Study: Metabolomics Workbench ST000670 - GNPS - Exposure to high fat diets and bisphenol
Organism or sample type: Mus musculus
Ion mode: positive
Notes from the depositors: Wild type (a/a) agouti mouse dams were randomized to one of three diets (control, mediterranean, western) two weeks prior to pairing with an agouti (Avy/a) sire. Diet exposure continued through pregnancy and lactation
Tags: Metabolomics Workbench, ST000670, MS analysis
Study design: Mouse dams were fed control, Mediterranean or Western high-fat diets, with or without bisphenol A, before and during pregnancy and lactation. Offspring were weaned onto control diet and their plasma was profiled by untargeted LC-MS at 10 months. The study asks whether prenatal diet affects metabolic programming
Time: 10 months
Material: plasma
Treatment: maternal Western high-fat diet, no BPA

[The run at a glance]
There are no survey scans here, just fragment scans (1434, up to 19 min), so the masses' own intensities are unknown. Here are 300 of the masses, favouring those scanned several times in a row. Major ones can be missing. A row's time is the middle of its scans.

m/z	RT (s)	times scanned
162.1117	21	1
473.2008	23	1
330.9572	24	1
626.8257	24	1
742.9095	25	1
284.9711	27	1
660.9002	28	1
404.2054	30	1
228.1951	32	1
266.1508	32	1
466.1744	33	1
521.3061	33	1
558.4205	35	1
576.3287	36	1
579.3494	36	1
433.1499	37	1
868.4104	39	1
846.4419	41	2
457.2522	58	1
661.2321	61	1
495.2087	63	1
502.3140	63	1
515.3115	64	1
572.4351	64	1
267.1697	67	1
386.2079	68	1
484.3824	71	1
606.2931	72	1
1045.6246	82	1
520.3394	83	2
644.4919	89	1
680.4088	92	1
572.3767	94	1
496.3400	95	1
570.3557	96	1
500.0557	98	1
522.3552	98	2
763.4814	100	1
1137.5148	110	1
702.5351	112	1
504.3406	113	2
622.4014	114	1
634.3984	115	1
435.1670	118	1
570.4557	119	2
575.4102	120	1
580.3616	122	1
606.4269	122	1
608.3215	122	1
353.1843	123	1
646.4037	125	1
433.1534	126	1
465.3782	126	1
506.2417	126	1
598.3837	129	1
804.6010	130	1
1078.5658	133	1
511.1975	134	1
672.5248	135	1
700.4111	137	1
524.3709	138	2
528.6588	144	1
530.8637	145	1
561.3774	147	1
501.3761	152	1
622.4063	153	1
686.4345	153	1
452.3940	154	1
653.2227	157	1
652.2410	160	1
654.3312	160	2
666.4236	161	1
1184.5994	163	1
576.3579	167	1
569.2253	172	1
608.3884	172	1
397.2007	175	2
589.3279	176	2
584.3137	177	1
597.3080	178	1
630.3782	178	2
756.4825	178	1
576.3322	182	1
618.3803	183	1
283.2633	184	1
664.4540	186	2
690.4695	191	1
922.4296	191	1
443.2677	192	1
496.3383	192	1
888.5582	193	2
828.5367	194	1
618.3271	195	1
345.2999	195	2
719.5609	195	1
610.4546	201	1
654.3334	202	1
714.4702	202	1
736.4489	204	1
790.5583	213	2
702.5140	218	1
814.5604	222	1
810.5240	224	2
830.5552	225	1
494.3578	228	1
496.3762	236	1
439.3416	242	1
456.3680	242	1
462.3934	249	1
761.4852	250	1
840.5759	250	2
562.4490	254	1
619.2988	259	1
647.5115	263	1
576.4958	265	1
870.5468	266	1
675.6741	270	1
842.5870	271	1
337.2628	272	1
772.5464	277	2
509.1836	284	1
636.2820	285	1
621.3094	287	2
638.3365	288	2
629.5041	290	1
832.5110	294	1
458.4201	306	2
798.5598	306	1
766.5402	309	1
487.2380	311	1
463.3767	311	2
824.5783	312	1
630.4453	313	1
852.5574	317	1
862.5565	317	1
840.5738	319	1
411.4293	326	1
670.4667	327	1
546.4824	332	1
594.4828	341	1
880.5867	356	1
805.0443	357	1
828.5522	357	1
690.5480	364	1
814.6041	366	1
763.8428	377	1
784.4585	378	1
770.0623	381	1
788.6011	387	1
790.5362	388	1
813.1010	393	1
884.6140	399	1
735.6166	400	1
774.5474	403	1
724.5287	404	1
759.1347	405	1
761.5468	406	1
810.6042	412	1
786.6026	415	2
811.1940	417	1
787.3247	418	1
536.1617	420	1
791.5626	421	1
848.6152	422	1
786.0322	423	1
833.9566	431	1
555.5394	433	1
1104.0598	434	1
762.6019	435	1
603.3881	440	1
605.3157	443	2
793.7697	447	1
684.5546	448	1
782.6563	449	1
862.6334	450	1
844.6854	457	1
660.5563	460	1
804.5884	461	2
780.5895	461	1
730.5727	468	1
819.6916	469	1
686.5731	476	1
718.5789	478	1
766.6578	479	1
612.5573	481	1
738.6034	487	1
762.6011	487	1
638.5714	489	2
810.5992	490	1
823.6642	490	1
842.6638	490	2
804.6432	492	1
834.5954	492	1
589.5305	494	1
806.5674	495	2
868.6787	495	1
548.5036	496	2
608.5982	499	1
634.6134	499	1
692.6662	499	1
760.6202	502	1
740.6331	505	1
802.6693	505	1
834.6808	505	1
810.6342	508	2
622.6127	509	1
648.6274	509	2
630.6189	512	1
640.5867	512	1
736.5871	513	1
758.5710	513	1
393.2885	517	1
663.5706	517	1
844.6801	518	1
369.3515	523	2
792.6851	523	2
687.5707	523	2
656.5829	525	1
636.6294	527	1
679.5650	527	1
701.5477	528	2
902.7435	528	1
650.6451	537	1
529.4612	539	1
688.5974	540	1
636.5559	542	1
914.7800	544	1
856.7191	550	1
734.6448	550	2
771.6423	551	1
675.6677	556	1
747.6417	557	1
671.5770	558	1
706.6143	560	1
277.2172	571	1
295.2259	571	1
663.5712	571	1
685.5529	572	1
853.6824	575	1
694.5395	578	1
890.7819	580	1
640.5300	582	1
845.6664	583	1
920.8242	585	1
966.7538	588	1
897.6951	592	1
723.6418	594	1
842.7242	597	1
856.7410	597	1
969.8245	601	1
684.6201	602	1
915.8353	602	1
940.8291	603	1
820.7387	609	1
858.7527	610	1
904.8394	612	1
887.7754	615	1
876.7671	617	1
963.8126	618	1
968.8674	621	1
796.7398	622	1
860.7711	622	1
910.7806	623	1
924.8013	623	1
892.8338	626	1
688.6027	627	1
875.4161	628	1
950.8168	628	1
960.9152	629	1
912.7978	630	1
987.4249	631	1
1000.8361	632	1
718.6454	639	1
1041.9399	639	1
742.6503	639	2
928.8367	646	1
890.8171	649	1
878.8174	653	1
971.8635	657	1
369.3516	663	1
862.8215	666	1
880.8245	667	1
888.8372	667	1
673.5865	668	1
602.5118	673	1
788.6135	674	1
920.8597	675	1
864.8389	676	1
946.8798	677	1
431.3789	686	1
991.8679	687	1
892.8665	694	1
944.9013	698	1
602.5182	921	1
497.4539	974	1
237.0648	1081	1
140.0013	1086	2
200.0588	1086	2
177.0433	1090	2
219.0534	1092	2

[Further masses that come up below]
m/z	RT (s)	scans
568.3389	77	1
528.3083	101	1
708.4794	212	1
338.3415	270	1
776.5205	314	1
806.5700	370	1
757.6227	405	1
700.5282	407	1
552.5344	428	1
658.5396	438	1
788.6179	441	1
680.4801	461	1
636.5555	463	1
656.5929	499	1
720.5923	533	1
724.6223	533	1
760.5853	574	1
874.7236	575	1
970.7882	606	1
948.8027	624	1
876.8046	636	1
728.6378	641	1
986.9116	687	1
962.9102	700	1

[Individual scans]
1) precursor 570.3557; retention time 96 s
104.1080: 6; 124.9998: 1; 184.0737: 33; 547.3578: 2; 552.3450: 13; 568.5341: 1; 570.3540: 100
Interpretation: lysophosphatidylcholine; LPC 22:5; C30H52NO7P; [M+H]+.
Annotated peaks:
  570.3540 precursor
  552.3450 C30H51NO6P+ loss of H2O
  124.9998 C2H6O4P+
  104.1080 C5H14NO+

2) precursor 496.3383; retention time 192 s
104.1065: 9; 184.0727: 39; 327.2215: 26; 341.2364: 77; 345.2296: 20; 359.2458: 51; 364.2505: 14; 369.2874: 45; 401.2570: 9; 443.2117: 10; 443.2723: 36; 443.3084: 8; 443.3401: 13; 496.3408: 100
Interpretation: lysophosphatidylcholine; LPC 16:0; C24H50NO7P; [M+H]+.
Annotated peaks:
  496.3408 precursor
  364.2505 C21H34NO4+
  104.1065 C5H14NO+

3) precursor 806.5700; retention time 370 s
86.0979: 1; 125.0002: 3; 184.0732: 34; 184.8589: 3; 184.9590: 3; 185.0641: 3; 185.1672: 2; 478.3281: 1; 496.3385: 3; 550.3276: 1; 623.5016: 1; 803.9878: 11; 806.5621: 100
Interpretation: Lipid: PC 38:6 (C46H80NO8P, [M+H]+).
Annotated peaks:
  806.5621 precursor
  550.3276 C30H49NO6P+
  496.3385 C24H51NO7P+
  125.0002 C2H6O4P+

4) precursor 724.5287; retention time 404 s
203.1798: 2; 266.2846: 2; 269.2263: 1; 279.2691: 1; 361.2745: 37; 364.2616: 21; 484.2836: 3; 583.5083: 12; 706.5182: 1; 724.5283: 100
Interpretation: A weak lead: PE O-36:5, C41H74NO7P, [M+H]+. Estimated probability 0.59.
Annotated peaks:
  724.5283 precursor
  583.5083 C39H67O3+
  484.2836 C25H43NO6P+
  364.2616 C18H39NO4P+
  361.2745 C23H37O3+
  266.2846 C18H36N+
  203.1798 C15H23+

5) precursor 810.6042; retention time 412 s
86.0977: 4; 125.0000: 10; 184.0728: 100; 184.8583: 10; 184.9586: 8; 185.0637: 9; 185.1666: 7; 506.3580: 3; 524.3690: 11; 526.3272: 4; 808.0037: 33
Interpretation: [M+H]+ of PC 38:4, C46H84NO8P (rule-based lipid annotation).
Annotated peaks:
  526.3272 C28H49NO6P+
  524.3690 C26H55NO7P+
  125.0000 C2H6O4P+

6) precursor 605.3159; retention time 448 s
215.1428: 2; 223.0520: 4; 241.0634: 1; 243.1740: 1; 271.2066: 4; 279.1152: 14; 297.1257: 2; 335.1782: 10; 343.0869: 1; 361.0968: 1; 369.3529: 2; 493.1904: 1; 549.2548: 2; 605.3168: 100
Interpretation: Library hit: Bis (2,4-di-tert-butylphenyl) pentaerythritol diphosphite; C33H50O6P2; [M+H]+; CC(C)(C)c1ccc(OP2OCC3(CO2)COP(Oc2ccc(C(C)(C)C)cc2C(C)(C)C)OC3)c(C(C)(C)C)c1.
Annotated peaks:
  605.3168 precursor
  335.1782 C19H28O3P+
  279.1152 C15H20O3P+
  271.2066 C19H27O+
  243.1740 C17H23O+
  223.0520 C11H12O3P+
  215.1428 C15H19O+

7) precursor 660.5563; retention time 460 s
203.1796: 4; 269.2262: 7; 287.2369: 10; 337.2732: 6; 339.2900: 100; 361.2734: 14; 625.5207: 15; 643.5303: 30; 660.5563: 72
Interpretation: DG 18:1_20:4, C41H70O5, [M+NH4]+; diacylglycerol by its class-specific fragments.
Annotated peaks:
  660.5563 precursor
  643.5303 C41H71O5+ loss of NH3
  625.5207 C41H69O4+ loss of H2O + NH3
  361.2734 C23H37O3+
  339.2900 C21H39O3+
  337.2732 C21H37O3+
  287.2369 C20H31O+
  269.2262 C20H29+

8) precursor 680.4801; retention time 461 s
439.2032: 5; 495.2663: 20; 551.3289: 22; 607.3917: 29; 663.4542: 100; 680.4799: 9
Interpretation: [M+NH4]+ of C42H63O4P, probably Tris(2,4-di-tert-butylphenyl)phosphate, CC(C)(C)c1ccc(OP(=O)(Oc2ccc(C(C)(C)C)cc2C(C)(C)C)Oc2ccc(C(C)(C)C)cc2C(C)(C)C)c(C(C)(C)C)c1. Estimated probability 0.73. Class: Organic phosphoric acids and derivatives.
Annotated peaks:
  680.4799 precursor
  663.4542 C42H64O4P+ loss of NH3
  607.3917 C38H56O4P+ loss of C4H11N
  551.3289 C34H48O4P+
  495.2663 C30H40O4P+
  439.2032 C26H32O4P+
Chance of each structure for C42H63O4P [M+NH4]+:
  Tris(2,4-di-tert-butylphenyl)phosphate, CC(C)(C)c1ccc(OP(=O)(Oc2ccc(C(C)(C)C)cc2C(C)(C)C)Oc2ccc(C(C)(C)C)cc2C(C)(C)C)c(C(C)(C)C)c1: 73%
  tris(3,5-ditert-butylphenyl) phosphate, CC(C)(C)c1cc(OP(=O)(Oc2cc(C(C)(C)C)cc(C(C)(C)C)c2)Oc2cc(C(C)(C)C)cc(C(C)(C)C)c2)cc(C(C)(C)C)c1: 4%
  something else: 23%

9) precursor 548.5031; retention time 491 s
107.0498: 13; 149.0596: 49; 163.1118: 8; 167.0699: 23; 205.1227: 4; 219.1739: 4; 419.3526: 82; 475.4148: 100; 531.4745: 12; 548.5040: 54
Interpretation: [M+NH4]+ of C35H62O3; probably Irganox 1076, CCCCCCCCCCCCCCCCCCOC(=O)CCc1cc(C(C)(C)C)c(O)c(C(C)(C)C)c1 or a near isomer. Estimated probability 0.77. Class: Fatty Acyls.
Annotated peaks:
  548.5040 precursor
  475.4148 C31H55O3+ loss of C4H11N
  419.3526 C27H47O3+
  167.0699 C9H11O3+
  163.1118 C11H15O+
  149.0596 C9H9O2+
  107.0498 C7H7O+

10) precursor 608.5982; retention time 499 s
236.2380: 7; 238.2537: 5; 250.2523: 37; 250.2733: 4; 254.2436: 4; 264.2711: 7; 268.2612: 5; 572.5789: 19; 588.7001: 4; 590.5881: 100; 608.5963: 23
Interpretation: A weak lead: Cer 39:1;O2, C39H77NO3, [M+H]+. Estimated probability 0.60.
Annotated peaks:
  608.5963 precursor
  590.5881 C39H76NO2+ loss of H2O
  572.5789 C39H74NO+ loss of 2 H2O
  250.2523 C17H32N+
  238.2537 C16H32N+
  236.2380 C16H30N+

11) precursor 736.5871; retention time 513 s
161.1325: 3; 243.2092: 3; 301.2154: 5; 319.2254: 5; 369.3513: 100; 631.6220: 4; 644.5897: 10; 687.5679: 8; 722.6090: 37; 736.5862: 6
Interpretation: A weak lead: CE 20:5;O3, C47H74O5, [M+NH4]+. Estimated probability 0.68.
Annotated peaks:
  736.5862 precursor
  644.5897 C46H76O+•
  369.3513 C27H45+
  319.2254 C20H31O3+
  301.2154 C20H29O2+

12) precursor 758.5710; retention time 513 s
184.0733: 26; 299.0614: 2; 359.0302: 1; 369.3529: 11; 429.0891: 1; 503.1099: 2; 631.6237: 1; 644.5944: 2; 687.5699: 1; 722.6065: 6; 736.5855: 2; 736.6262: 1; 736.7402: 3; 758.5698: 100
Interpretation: Level 3: PC 34:2 | C42H80NO8P | [M+H]+.
Annotated peaks:
  758.5698 precursor
  687.5699 C40H80O6P+ loss of C2HNO2
  369.3529 C27H45+

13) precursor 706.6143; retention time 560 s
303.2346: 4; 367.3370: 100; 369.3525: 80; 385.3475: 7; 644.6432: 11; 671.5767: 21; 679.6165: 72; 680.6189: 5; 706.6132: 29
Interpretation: Probably CE 20:4;O, C47H76O3, as [M+NH4]+. Estimated probability 0.88.
Annotated peaks:
  706.6132 precursor
  671.5767 C47H75O2+ loss of H2O + NH3
  385.3475 C27H45O+
  369.3525 C27H45+
  367.3370 C27H43+

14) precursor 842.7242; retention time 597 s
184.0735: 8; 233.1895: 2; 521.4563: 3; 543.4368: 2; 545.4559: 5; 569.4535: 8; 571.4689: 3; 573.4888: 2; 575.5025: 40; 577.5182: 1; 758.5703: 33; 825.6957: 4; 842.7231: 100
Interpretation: [M+NH4]+ of TG 50:5, C53H92O6 (rule-based lipid annotation).
Annotated peaks:
  842.7231 precursor
  825.6957 C53H93O6+ loss of NH3
  575.5025 C37H67O4+
  545.4559 C35H61O4+
  521.4563 C33H61O4+

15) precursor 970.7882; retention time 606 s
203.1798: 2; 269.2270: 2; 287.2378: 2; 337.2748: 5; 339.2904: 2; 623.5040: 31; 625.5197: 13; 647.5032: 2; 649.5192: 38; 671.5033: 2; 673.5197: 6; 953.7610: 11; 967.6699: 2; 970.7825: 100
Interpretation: Level 3: TG 60:11 | C63H100O6 | [M+NH4]+.
Annotated peaks:
  970.7825 precursor
  953.7610 C63H101O6+ loss of NH3
  673.5197 C45H69O4+
  671.5033 C45H67O4+
  649.5192 C43H69O4+
  647.5032 C43H67O4+
  625.5197 C41H69O4+
  623.5040 C41H67O4+
  339.2904 C21H39O3+
  337.2748 C21H37O3+
  287.2378 C20H31O+
  269.2270 C20H29+
  203.1798 C15H23+

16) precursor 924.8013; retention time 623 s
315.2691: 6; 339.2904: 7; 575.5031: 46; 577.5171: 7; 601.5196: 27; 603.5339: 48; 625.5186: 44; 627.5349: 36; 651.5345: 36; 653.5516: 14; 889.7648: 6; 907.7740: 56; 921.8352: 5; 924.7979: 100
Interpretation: Lipid: TG 56:6 (C59H102O6, [M+NH4]+).
Annotated peaks:
  924.7979 precursor
  907.7740 C59H103O6+ loss of NH3
  889.7648 C59H101O5+ loss of H2O + NH3
  653.5516 C43H73O4+
  651.5345 C43H71O4+
  627.5349 C41H71O4+
  625.5186 C41H69O4+
  603.5339 C39H71O4+
  601.5196 C39H69O4+
  577.5171 C37H69O4+
  575.5031 C37H67O4+
  339.2904 C21H39O3+
  315.2691 C22H35O+

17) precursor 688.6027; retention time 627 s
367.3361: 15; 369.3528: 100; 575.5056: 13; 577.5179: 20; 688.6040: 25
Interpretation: Fragments are those of a cholesteryl ester. Mass fits CE 20:5, C47H74O2, as [M+NH4]+.
Annotated peaks:
  688.6040 precursor
  575.5056 C40H65NO+•
  369.3528 C27H45+
  367.3361 C27H43+

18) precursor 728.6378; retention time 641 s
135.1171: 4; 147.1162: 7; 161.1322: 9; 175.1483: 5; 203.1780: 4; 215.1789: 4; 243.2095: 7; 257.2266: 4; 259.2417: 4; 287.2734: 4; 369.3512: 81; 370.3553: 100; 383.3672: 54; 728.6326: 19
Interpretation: CE 23:6, C50H78O2, [M+NH4]+; cholesteryl ester by its class-specific fragments.
Annotated peaks:
  728.6326 precursor
  383.3672 C28H47+
  369.3512 C27H45+
  287.2734 C21H35+
  259.2417 C19H31+
  257.2266 C19H29+
  175.1483 C13H19+
  161.1322 C12H17+
  147.1162 C11H15+

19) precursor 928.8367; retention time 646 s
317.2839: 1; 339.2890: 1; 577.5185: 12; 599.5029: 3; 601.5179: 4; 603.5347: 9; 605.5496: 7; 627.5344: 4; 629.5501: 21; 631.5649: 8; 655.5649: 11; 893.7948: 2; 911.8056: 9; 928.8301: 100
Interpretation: Level 3: TG 56:4 | C59H106O6 | [M+NH4]+. Only the total of carbons and double bonds is known.
Annotated peaks:
  928.8301 precursor
  911.8056 C59H107O6+ loss of NH3
  893.7948 C59H105O5+ loss of H2O + NH3
  655.5649 C43H75O4+
  631.5649 C41H75O4+
  629.5501 C41H73O4+
  627.5344 C41H71O4+
  605.5496 C39H73O4+
  603.5347 C39H71O4+
  601.5179 C39H69O4+
  599.5029 C39H67O4+
  577.5185 C37H69O4+
  339.2890 C21H39O3+
  317.2839 C22H37O+

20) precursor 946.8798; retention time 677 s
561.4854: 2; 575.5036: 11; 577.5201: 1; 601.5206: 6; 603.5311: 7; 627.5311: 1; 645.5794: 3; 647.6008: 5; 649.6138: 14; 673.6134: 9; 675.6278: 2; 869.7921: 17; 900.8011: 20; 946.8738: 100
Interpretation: [M+NH4]+ of TG 57:2, C60H112O6 (rule-based lipid annotation).
Annotated peaks:
  946.8738 precursor
  869.7921 C57H105O5+
  675.6278 C44H83O4+
  673.6134 C44H81O4+
  649.6138 C42H81O4+
  647.6008 C42H79O4+
  645.5794 C42H77O4+
  577.5201 C37H69O4+
  575.5036 C37H67O4+
  561.4854 C36H65O4+

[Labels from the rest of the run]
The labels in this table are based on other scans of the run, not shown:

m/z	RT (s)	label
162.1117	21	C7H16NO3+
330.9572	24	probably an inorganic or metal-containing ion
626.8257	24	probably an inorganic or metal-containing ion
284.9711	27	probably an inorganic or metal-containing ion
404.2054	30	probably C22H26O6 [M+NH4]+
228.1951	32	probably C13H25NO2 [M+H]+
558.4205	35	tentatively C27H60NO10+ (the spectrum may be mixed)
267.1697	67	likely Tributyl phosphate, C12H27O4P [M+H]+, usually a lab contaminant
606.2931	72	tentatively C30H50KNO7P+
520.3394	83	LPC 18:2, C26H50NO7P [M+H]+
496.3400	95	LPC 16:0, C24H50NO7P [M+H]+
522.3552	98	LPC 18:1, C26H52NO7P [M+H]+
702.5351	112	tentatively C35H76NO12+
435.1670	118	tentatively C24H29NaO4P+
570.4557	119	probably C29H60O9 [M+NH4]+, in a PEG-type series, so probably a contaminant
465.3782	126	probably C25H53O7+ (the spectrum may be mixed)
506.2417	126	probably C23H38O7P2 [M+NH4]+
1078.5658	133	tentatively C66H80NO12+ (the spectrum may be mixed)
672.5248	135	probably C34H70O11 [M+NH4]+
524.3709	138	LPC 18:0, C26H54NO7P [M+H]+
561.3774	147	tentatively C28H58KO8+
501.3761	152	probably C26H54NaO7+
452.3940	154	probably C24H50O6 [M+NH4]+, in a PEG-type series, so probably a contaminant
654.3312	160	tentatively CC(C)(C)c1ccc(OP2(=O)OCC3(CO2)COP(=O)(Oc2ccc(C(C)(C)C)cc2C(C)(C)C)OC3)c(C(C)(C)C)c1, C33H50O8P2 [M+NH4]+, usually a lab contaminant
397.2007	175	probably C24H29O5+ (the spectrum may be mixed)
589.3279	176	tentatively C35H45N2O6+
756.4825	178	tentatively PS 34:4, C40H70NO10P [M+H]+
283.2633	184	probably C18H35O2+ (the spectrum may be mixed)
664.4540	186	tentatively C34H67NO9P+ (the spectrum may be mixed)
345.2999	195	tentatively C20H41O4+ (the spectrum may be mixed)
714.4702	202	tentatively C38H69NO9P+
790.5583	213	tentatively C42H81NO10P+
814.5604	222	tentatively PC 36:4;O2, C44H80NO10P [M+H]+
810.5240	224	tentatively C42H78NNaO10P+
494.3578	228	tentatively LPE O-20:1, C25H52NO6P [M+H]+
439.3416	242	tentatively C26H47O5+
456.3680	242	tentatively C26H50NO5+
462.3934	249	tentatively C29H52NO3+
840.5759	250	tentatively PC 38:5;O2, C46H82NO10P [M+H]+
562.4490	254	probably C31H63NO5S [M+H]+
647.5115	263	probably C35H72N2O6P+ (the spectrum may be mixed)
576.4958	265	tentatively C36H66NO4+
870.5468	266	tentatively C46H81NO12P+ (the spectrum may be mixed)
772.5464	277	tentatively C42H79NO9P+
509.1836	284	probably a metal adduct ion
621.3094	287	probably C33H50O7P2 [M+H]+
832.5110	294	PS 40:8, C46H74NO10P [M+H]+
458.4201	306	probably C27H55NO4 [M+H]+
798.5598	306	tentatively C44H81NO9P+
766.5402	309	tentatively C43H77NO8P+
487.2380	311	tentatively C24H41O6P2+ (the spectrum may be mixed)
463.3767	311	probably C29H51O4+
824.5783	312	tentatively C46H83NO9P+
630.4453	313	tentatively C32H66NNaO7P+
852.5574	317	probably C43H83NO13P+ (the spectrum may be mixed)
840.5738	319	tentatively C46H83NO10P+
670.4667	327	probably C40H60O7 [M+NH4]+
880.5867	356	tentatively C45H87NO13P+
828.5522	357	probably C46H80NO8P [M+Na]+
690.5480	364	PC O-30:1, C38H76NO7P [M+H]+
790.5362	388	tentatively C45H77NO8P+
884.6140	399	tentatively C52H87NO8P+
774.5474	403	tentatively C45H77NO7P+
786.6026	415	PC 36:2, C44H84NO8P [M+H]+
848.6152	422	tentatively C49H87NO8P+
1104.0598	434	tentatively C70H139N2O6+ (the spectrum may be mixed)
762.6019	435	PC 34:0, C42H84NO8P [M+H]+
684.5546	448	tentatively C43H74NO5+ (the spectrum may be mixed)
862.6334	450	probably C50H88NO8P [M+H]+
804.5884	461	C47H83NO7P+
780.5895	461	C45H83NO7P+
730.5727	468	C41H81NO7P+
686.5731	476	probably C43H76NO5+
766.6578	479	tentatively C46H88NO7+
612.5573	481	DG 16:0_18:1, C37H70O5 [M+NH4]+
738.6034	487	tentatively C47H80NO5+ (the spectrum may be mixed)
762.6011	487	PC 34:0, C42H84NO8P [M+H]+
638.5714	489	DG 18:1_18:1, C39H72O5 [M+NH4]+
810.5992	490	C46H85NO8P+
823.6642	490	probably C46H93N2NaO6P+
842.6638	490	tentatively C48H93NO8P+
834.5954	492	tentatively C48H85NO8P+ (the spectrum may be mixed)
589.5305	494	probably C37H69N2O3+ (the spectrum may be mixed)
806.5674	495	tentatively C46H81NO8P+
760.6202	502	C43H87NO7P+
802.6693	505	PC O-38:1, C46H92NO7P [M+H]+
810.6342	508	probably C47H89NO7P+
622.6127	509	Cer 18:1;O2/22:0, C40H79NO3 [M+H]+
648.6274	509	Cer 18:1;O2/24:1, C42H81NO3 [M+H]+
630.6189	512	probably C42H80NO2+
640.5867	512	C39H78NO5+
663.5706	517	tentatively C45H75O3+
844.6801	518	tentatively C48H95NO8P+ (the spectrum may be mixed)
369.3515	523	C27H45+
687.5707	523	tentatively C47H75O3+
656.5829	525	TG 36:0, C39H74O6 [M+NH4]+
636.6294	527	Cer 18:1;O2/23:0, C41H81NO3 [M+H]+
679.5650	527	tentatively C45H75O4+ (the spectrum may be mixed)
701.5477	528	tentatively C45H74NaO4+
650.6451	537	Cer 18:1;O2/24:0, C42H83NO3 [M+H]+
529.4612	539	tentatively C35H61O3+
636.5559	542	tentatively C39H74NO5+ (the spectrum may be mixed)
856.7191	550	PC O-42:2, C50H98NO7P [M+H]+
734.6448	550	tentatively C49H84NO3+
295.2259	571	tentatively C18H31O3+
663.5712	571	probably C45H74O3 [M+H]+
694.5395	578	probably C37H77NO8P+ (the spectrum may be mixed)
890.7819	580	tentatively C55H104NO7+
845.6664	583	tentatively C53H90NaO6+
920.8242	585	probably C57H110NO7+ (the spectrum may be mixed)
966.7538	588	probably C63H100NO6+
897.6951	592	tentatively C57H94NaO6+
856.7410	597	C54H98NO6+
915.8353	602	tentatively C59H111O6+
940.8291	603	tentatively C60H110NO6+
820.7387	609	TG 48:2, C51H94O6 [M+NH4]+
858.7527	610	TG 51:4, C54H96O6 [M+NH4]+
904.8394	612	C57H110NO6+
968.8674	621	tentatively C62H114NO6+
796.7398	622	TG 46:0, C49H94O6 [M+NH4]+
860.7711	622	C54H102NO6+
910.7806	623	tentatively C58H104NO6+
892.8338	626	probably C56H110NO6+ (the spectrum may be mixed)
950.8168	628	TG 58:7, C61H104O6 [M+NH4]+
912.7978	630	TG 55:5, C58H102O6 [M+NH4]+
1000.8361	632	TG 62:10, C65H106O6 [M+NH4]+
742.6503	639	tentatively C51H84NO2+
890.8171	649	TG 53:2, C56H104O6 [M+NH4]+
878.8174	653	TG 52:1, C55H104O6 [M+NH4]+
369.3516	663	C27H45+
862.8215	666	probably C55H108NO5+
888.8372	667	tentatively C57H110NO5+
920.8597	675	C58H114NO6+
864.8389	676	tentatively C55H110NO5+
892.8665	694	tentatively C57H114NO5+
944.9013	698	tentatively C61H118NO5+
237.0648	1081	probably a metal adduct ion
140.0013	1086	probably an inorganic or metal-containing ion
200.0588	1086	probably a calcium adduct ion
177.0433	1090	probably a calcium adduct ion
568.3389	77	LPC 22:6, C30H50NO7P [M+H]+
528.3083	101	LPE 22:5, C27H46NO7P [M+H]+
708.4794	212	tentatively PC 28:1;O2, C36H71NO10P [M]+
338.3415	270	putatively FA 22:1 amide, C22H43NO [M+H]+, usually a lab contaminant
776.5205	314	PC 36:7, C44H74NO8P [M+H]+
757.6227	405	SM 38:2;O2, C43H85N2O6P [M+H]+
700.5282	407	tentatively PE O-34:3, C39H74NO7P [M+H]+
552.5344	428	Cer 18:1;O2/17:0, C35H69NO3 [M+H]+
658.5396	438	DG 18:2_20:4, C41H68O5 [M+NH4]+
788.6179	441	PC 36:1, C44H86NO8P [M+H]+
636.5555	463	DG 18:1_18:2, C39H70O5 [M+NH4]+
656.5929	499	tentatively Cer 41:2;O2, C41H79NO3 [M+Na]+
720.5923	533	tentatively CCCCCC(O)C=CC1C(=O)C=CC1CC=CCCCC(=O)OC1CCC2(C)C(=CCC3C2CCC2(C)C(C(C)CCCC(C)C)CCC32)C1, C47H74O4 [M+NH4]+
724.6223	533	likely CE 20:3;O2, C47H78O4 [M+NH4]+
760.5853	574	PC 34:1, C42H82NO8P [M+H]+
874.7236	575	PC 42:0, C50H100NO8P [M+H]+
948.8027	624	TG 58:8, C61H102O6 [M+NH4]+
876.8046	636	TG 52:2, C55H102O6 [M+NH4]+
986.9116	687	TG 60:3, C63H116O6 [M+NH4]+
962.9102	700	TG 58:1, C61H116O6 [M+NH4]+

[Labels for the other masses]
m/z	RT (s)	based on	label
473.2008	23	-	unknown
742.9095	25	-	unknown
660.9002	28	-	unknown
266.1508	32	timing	probably [M+K]+ of the molecule that gives 228.1951 (C13H25NO2)
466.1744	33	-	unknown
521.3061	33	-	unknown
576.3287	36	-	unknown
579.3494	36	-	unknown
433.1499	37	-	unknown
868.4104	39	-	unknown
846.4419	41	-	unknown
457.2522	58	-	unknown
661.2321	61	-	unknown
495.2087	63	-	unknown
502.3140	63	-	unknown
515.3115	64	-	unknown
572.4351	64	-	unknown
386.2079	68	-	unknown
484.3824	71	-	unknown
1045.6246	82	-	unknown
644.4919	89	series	likely an ethoxylated polymer, one of a series with steps of C2H4O
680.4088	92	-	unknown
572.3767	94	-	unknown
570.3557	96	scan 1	LPC 22:5, C30H52NO7P [M+H]+
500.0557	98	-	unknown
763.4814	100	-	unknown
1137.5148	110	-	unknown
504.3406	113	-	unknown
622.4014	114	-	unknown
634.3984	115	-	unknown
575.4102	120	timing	probably [M+Na]+ of the molecule that gives 570.4557 (C29H60O9), in a PEG-type series, so probably a contaminant
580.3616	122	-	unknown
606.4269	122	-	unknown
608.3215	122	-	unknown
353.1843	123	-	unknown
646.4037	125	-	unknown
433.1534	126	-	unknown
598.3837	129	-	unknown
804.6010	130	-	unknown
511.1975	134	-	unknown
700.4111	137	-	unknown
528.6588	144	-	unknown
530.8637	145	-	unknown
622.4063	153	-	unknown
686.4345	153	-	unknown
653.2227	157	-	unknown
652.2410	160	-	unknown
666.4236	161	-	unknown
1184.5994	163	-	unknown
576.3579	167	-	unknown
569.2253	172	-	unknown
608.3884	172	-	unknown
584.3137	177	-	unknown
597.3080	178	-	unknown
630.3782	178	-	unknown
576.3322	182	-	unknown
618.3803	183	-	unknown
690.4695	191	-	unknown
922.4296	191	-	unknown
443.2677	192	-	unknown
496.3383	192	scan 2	LPC 16:0, C24H50NO7P [M+H]+
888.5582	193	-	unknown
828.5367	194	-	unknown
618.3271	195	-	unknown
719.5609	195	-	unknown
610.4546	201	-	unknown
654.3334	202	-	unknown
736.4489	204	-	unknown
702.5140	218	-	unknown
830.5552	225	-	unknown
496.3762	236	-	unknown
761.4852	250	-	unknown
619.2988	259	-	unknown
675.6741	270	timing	probably [2M+H]+ of the molecule that gives 338.3415 (putatively FA 22:1 amide), usually a lab contaminant
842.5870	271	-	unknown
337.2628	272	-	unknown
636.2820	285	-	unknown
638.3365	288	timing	probably [M+NH4]+ of the molecule that gives 621.3094 (C33H50O7P2)
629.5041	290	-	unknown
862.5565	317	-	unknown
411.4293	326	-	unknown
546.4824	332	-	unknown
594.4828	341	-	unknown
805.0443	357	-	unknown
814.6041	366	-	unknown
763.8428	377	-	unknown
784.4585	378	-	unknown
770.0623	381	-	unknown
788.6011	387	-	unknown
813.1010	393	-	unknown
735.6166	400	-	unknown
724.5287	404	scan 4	tentatively PE O-36:5, C41H74NO7P [M+H]+
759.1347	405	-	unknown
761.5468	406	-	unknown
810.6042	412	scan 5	PC 38:4, C46H84NO8P [M+H]+
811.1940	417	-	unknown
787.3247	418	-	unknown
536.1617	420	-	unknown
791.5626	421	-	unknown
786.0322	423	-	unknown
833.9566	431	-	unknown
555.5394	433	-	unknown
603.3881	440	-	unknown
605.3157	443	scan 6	putatively Bis (2,4-di-tert-butylphenyl) pentaerythritol diphosphite, C33H50O6P2 [M+H]+, usually a lab contaminant
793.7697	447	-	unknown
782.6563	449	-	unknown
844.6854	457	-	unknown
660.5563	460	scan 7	DG 18:1_20:4, C41H70O5 [M+NH4]+
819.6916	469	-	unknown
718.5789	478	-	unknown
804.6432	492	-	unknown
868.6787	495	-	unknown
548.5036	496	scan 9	likely Irganox 1076 or an isomer, C35H62O3 [M+NH4]+, usually a lab contaminant
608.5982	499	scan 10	tentatively Cer 39:1;O2, C39H77NO3 [M+H]+
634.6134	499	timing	probably [M+H]+ of the molecule that gives 656.5929 (tentatively Cer 41:2;O2)
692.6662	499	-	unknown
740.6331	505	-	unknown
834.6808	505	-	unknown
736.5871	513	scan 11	tentatively CE 20:5;O3, C47H74O5 [M+NH4]+
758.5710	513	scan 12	PC 34:2, C42H80NO8P [M+H]+
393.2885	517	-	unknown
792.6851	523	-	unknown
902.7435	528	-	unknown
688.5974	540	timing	probably [M+K]+ of the molecule that gives 650.6451 (Cer 18:1;O2/24:0)
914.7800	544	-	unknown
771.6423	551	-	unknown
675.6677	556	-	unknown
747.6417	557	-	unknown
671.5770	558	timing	probably [M+H-H2O]+ of the molecule that gives 706.6143 (likely CE 20:4;O)
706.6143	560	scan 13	likely CE 20:4;O, C47H76O3 [M+NH4]+
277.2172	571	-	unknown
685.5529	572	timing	probably [M+Na]+ of the molecule that gives 663.5712 (C45H74O3)
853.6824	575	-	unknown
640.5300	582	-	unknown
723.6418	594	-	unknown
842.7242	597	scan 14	TG 50:5, C53H92O6 [M+NH4]+
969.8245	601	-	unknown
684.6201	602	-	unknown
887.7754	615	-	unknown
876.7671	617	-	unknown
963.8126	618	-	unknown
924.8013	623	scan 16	TG 56:6, C59H102O6 [M+NH4]+
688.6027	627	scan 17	CE 20:5, C47H74O2 [M+NH4]+
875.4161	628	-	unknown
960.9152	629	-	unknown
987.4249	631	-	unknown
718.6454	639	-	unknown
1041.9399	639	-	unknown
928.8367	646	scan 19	TG 56:4, C59H106O6 [M+NH4]+
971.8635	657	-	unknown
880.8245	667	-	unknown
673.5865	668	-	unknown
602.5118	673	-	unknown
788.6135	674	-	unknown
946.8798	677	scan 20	TG 57:2, C60H112O6 [M+NH4]+
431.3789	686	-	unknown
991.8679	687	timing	probably [M+Na]+ of the molecule that gives 986.9116 (TG 60:3)
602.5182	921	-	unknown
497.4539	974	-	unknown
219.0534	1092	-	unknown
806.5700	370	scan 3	PC 38:6, C46H80NO8P [M+H]+
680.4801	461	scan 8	likely Tris(2,4-di-tert-butylphenyl)phosphate, C42H63O4P [M+NH4]+, usually a lab contaminant
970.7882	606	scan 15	TG 60:11, C63H100O6 [M+NH4]+
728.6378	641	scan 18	CE 23:6, C50H78O2 [M+NH4]+

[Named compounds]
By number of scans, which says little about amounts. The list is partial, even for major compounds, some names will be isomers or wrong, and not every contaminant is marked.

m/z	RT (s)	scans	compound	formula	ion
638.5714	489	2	DG 18:1_18:1	C39H72O5	[M+NH4]+
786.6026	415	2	PC 36:2	C44H84NO8P	[M+H]+
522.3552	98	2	LPC 18:1	C26H52NO7P	[M+H]+
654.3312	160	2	tentatively CC(C)(C)c1ccc(OP2(=O)OCC3(CO2)COP(=O)(Oc2ccc(C(C)(C)C)cc2C(C)(C)C)OC3)c(C(C)(C)C)c1, usually a lab contaminant	C33H50O8P2	[M+NH4]+
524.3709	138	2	LPC 18:0	C26H54NO7P	[M+H]+
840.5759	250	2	tentatively PC 38:5;O2	C46H82NO10P	[M+H]+
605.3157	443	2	putatively Bis (2,4-di-tert-butylphenyl) pentaerythritol diphosphite, usually a lab contaminant	C33H50O6P2	[M+H]+
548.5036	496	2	likely Irganox 1076 or an isomer, usually a lab contaminant	C35H62O3	[M+NH4]+
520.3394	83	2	LPC 18:2	C26H50NO7P	[M+H]+
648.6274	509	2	Cer 18:1;O2/24:1	C42H81NO3	[M+H]+
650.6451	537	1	Cer 18:1;O2/24:0	C42H83NO3	[M+H]+
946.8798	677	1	TG 57:2	C60H112O6	[M+NH4]+
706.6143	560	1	likely CE 20:4;O	C47H76O3	[M+NH4]+
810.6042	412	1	PC 38:4	C46H84NO8P	[M+H]+
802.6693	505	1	PC O-38:1	C46H92NO7P	[M+H]+
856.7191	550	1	PC O-42:2	C50H98NO7P	[M+H]+
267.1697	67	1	likely Tributyl phosphate, usually a lab contaminant	C12H27O4P	[M+H]+
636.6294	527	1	Cer 18:1;O2/23:0	C41H81NO3	[M+H]+
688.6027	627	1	CE 20:5	C47H74O2	[M+NH4]+
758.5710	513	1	PC 34:2	C42H80NO8P	[M+H]+
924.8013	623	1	TG 56:6	C59H102O6	[M+NH4]+
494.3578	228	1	tentatively LPE O-20:1	C25H52NO6P	[M+H]+
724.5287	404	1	tentatively PE O-36:5	C41H74NO7P	[M+H]+
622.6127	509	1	Cer 18:1;O2/22:0	C40H79NO3	[M+H]+
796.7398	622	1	TG 46:0	C49H94O6	[M+NH4]+
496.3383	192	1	LPC 16:0	C24H50NO7P	[M+H]+
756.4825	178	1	tentatively PS 34:4	C40H70NO10P	[M+H]+
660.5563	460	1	DG 18:1_20:4	C41H70O5	[M+NH4]+
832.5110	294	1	PS 40:8	C46H74NO10P	[M+H]+
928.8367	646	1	TG 56:4	C59H106O6	[M+NH4]+
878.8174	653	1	TG 52:1	C55H104O6	[M+NH4]+
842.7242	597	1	TG 50:5	C53H92O6	[M+NH4]+
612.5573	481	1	DG 16:0_18:1	C37H70O5	[M+NH4]+
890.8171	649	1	TG 53:2	C56H104O6	[M+NH4]+
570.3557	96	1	LPC 22:5	C30H52NO7P	[M+H]+
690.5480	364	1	PC O-30:1	C38H76NO7P	[M+H]+
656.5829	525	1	TG 36:0	C39H74O6	[M+NH4]+
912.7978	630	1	TG 55:5	C58H102O6	[M+NH4]+
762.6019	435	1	PC 34:0	C42H84NO8P	[M+H]+
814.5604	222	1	tentatively PC 36:4;O2	C44H80NO10P	[M+H]+
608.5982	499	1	tentatively Cer 39:1;O2	C39H77NO3	[M+H]+
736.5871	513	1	tentatively CE 20:5;O3	C47H74O5	[M+NH4]+
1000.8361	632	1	TG 62:10	C65H106O6	[M+NH4]+
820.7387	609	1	TG 48:2	C51H94O6	[M+NH4]+
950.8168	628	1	TG 58:7	C61H104O6	[M+NH4]+
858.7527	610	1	TG 51:4	C54H96O6	[M+NH4]+
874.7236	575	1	PC 42:0	C50H100NO8P	[M+H]+
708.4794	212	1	tentatively PC 28:1;O2	C36H71NO10P	[M]+
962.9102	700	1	TG 58:1	C61H116O6	[M+NH4]+
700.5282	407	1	tentatively PE O-34:3	C39H74NO7P	[M+H]+
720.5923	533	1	tentatively CCCCCC(O)C=CC1C(=O)C=CC1CC=CCCCC(=O)OC1CCC2(C)C(=CCC3C2CCC2(C)C(C(C)CCCC(C)C)CCC32)C1	C47H74O4	[M+NH4]+
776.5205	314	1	PC 36:7	C44H74NO8P	[M+H]+
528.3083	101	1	LPE 22:5	C27H46NO7P	[M+H]+
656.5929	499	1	tentatively Cer 41:2;O2	C41H79NO3	[M+Na]+
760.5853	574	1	PC 34:1	C42H82NO8P	[M+H]+
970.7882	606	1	TG 60:11	C63H100O6	[M+NH4]+
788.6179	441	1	PC 36:1	C44H86NO8P	[M+H]+
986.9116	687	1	TG 60:3	C63H116O6	[M+NH4]+
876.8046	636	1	TG 52:2	C55H102O6	[M+NH4]+
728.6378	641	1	CE 23:6	C50H78O2	[M+NH4]+
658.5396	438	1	DG 18:2_20:4	C41H68O5	[M+NH4]+
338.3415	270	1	putatively FA 22:1 amide, usually a lab contaminant	C22H43NO	[M+H]+
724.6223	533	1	likely CE 20:3;O2	C47H78O4	[M+NH4]+
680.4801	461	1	likely Tris(2,4-di-tert-butylphenyl)phosphate, usually a lab contaminant	C42H63O4P	[M+NH4]+
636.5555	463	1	DG 18:1_18:2	C39H70O5	[M+NH4]+
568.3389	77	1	LPC 22:6	C30H50NO7P	[M+H]+
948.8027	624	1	TG 58:8	C61H102O6	[M+NH4]+
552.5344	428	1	Cer 18:1;O2/17:0	C35H69NO3	[M+H]+
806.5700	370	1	PC 38:6	C46H80NO8P	[M+H]+
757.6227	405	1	SM 38:2;O2	C43H85N2O6P	[M+H]+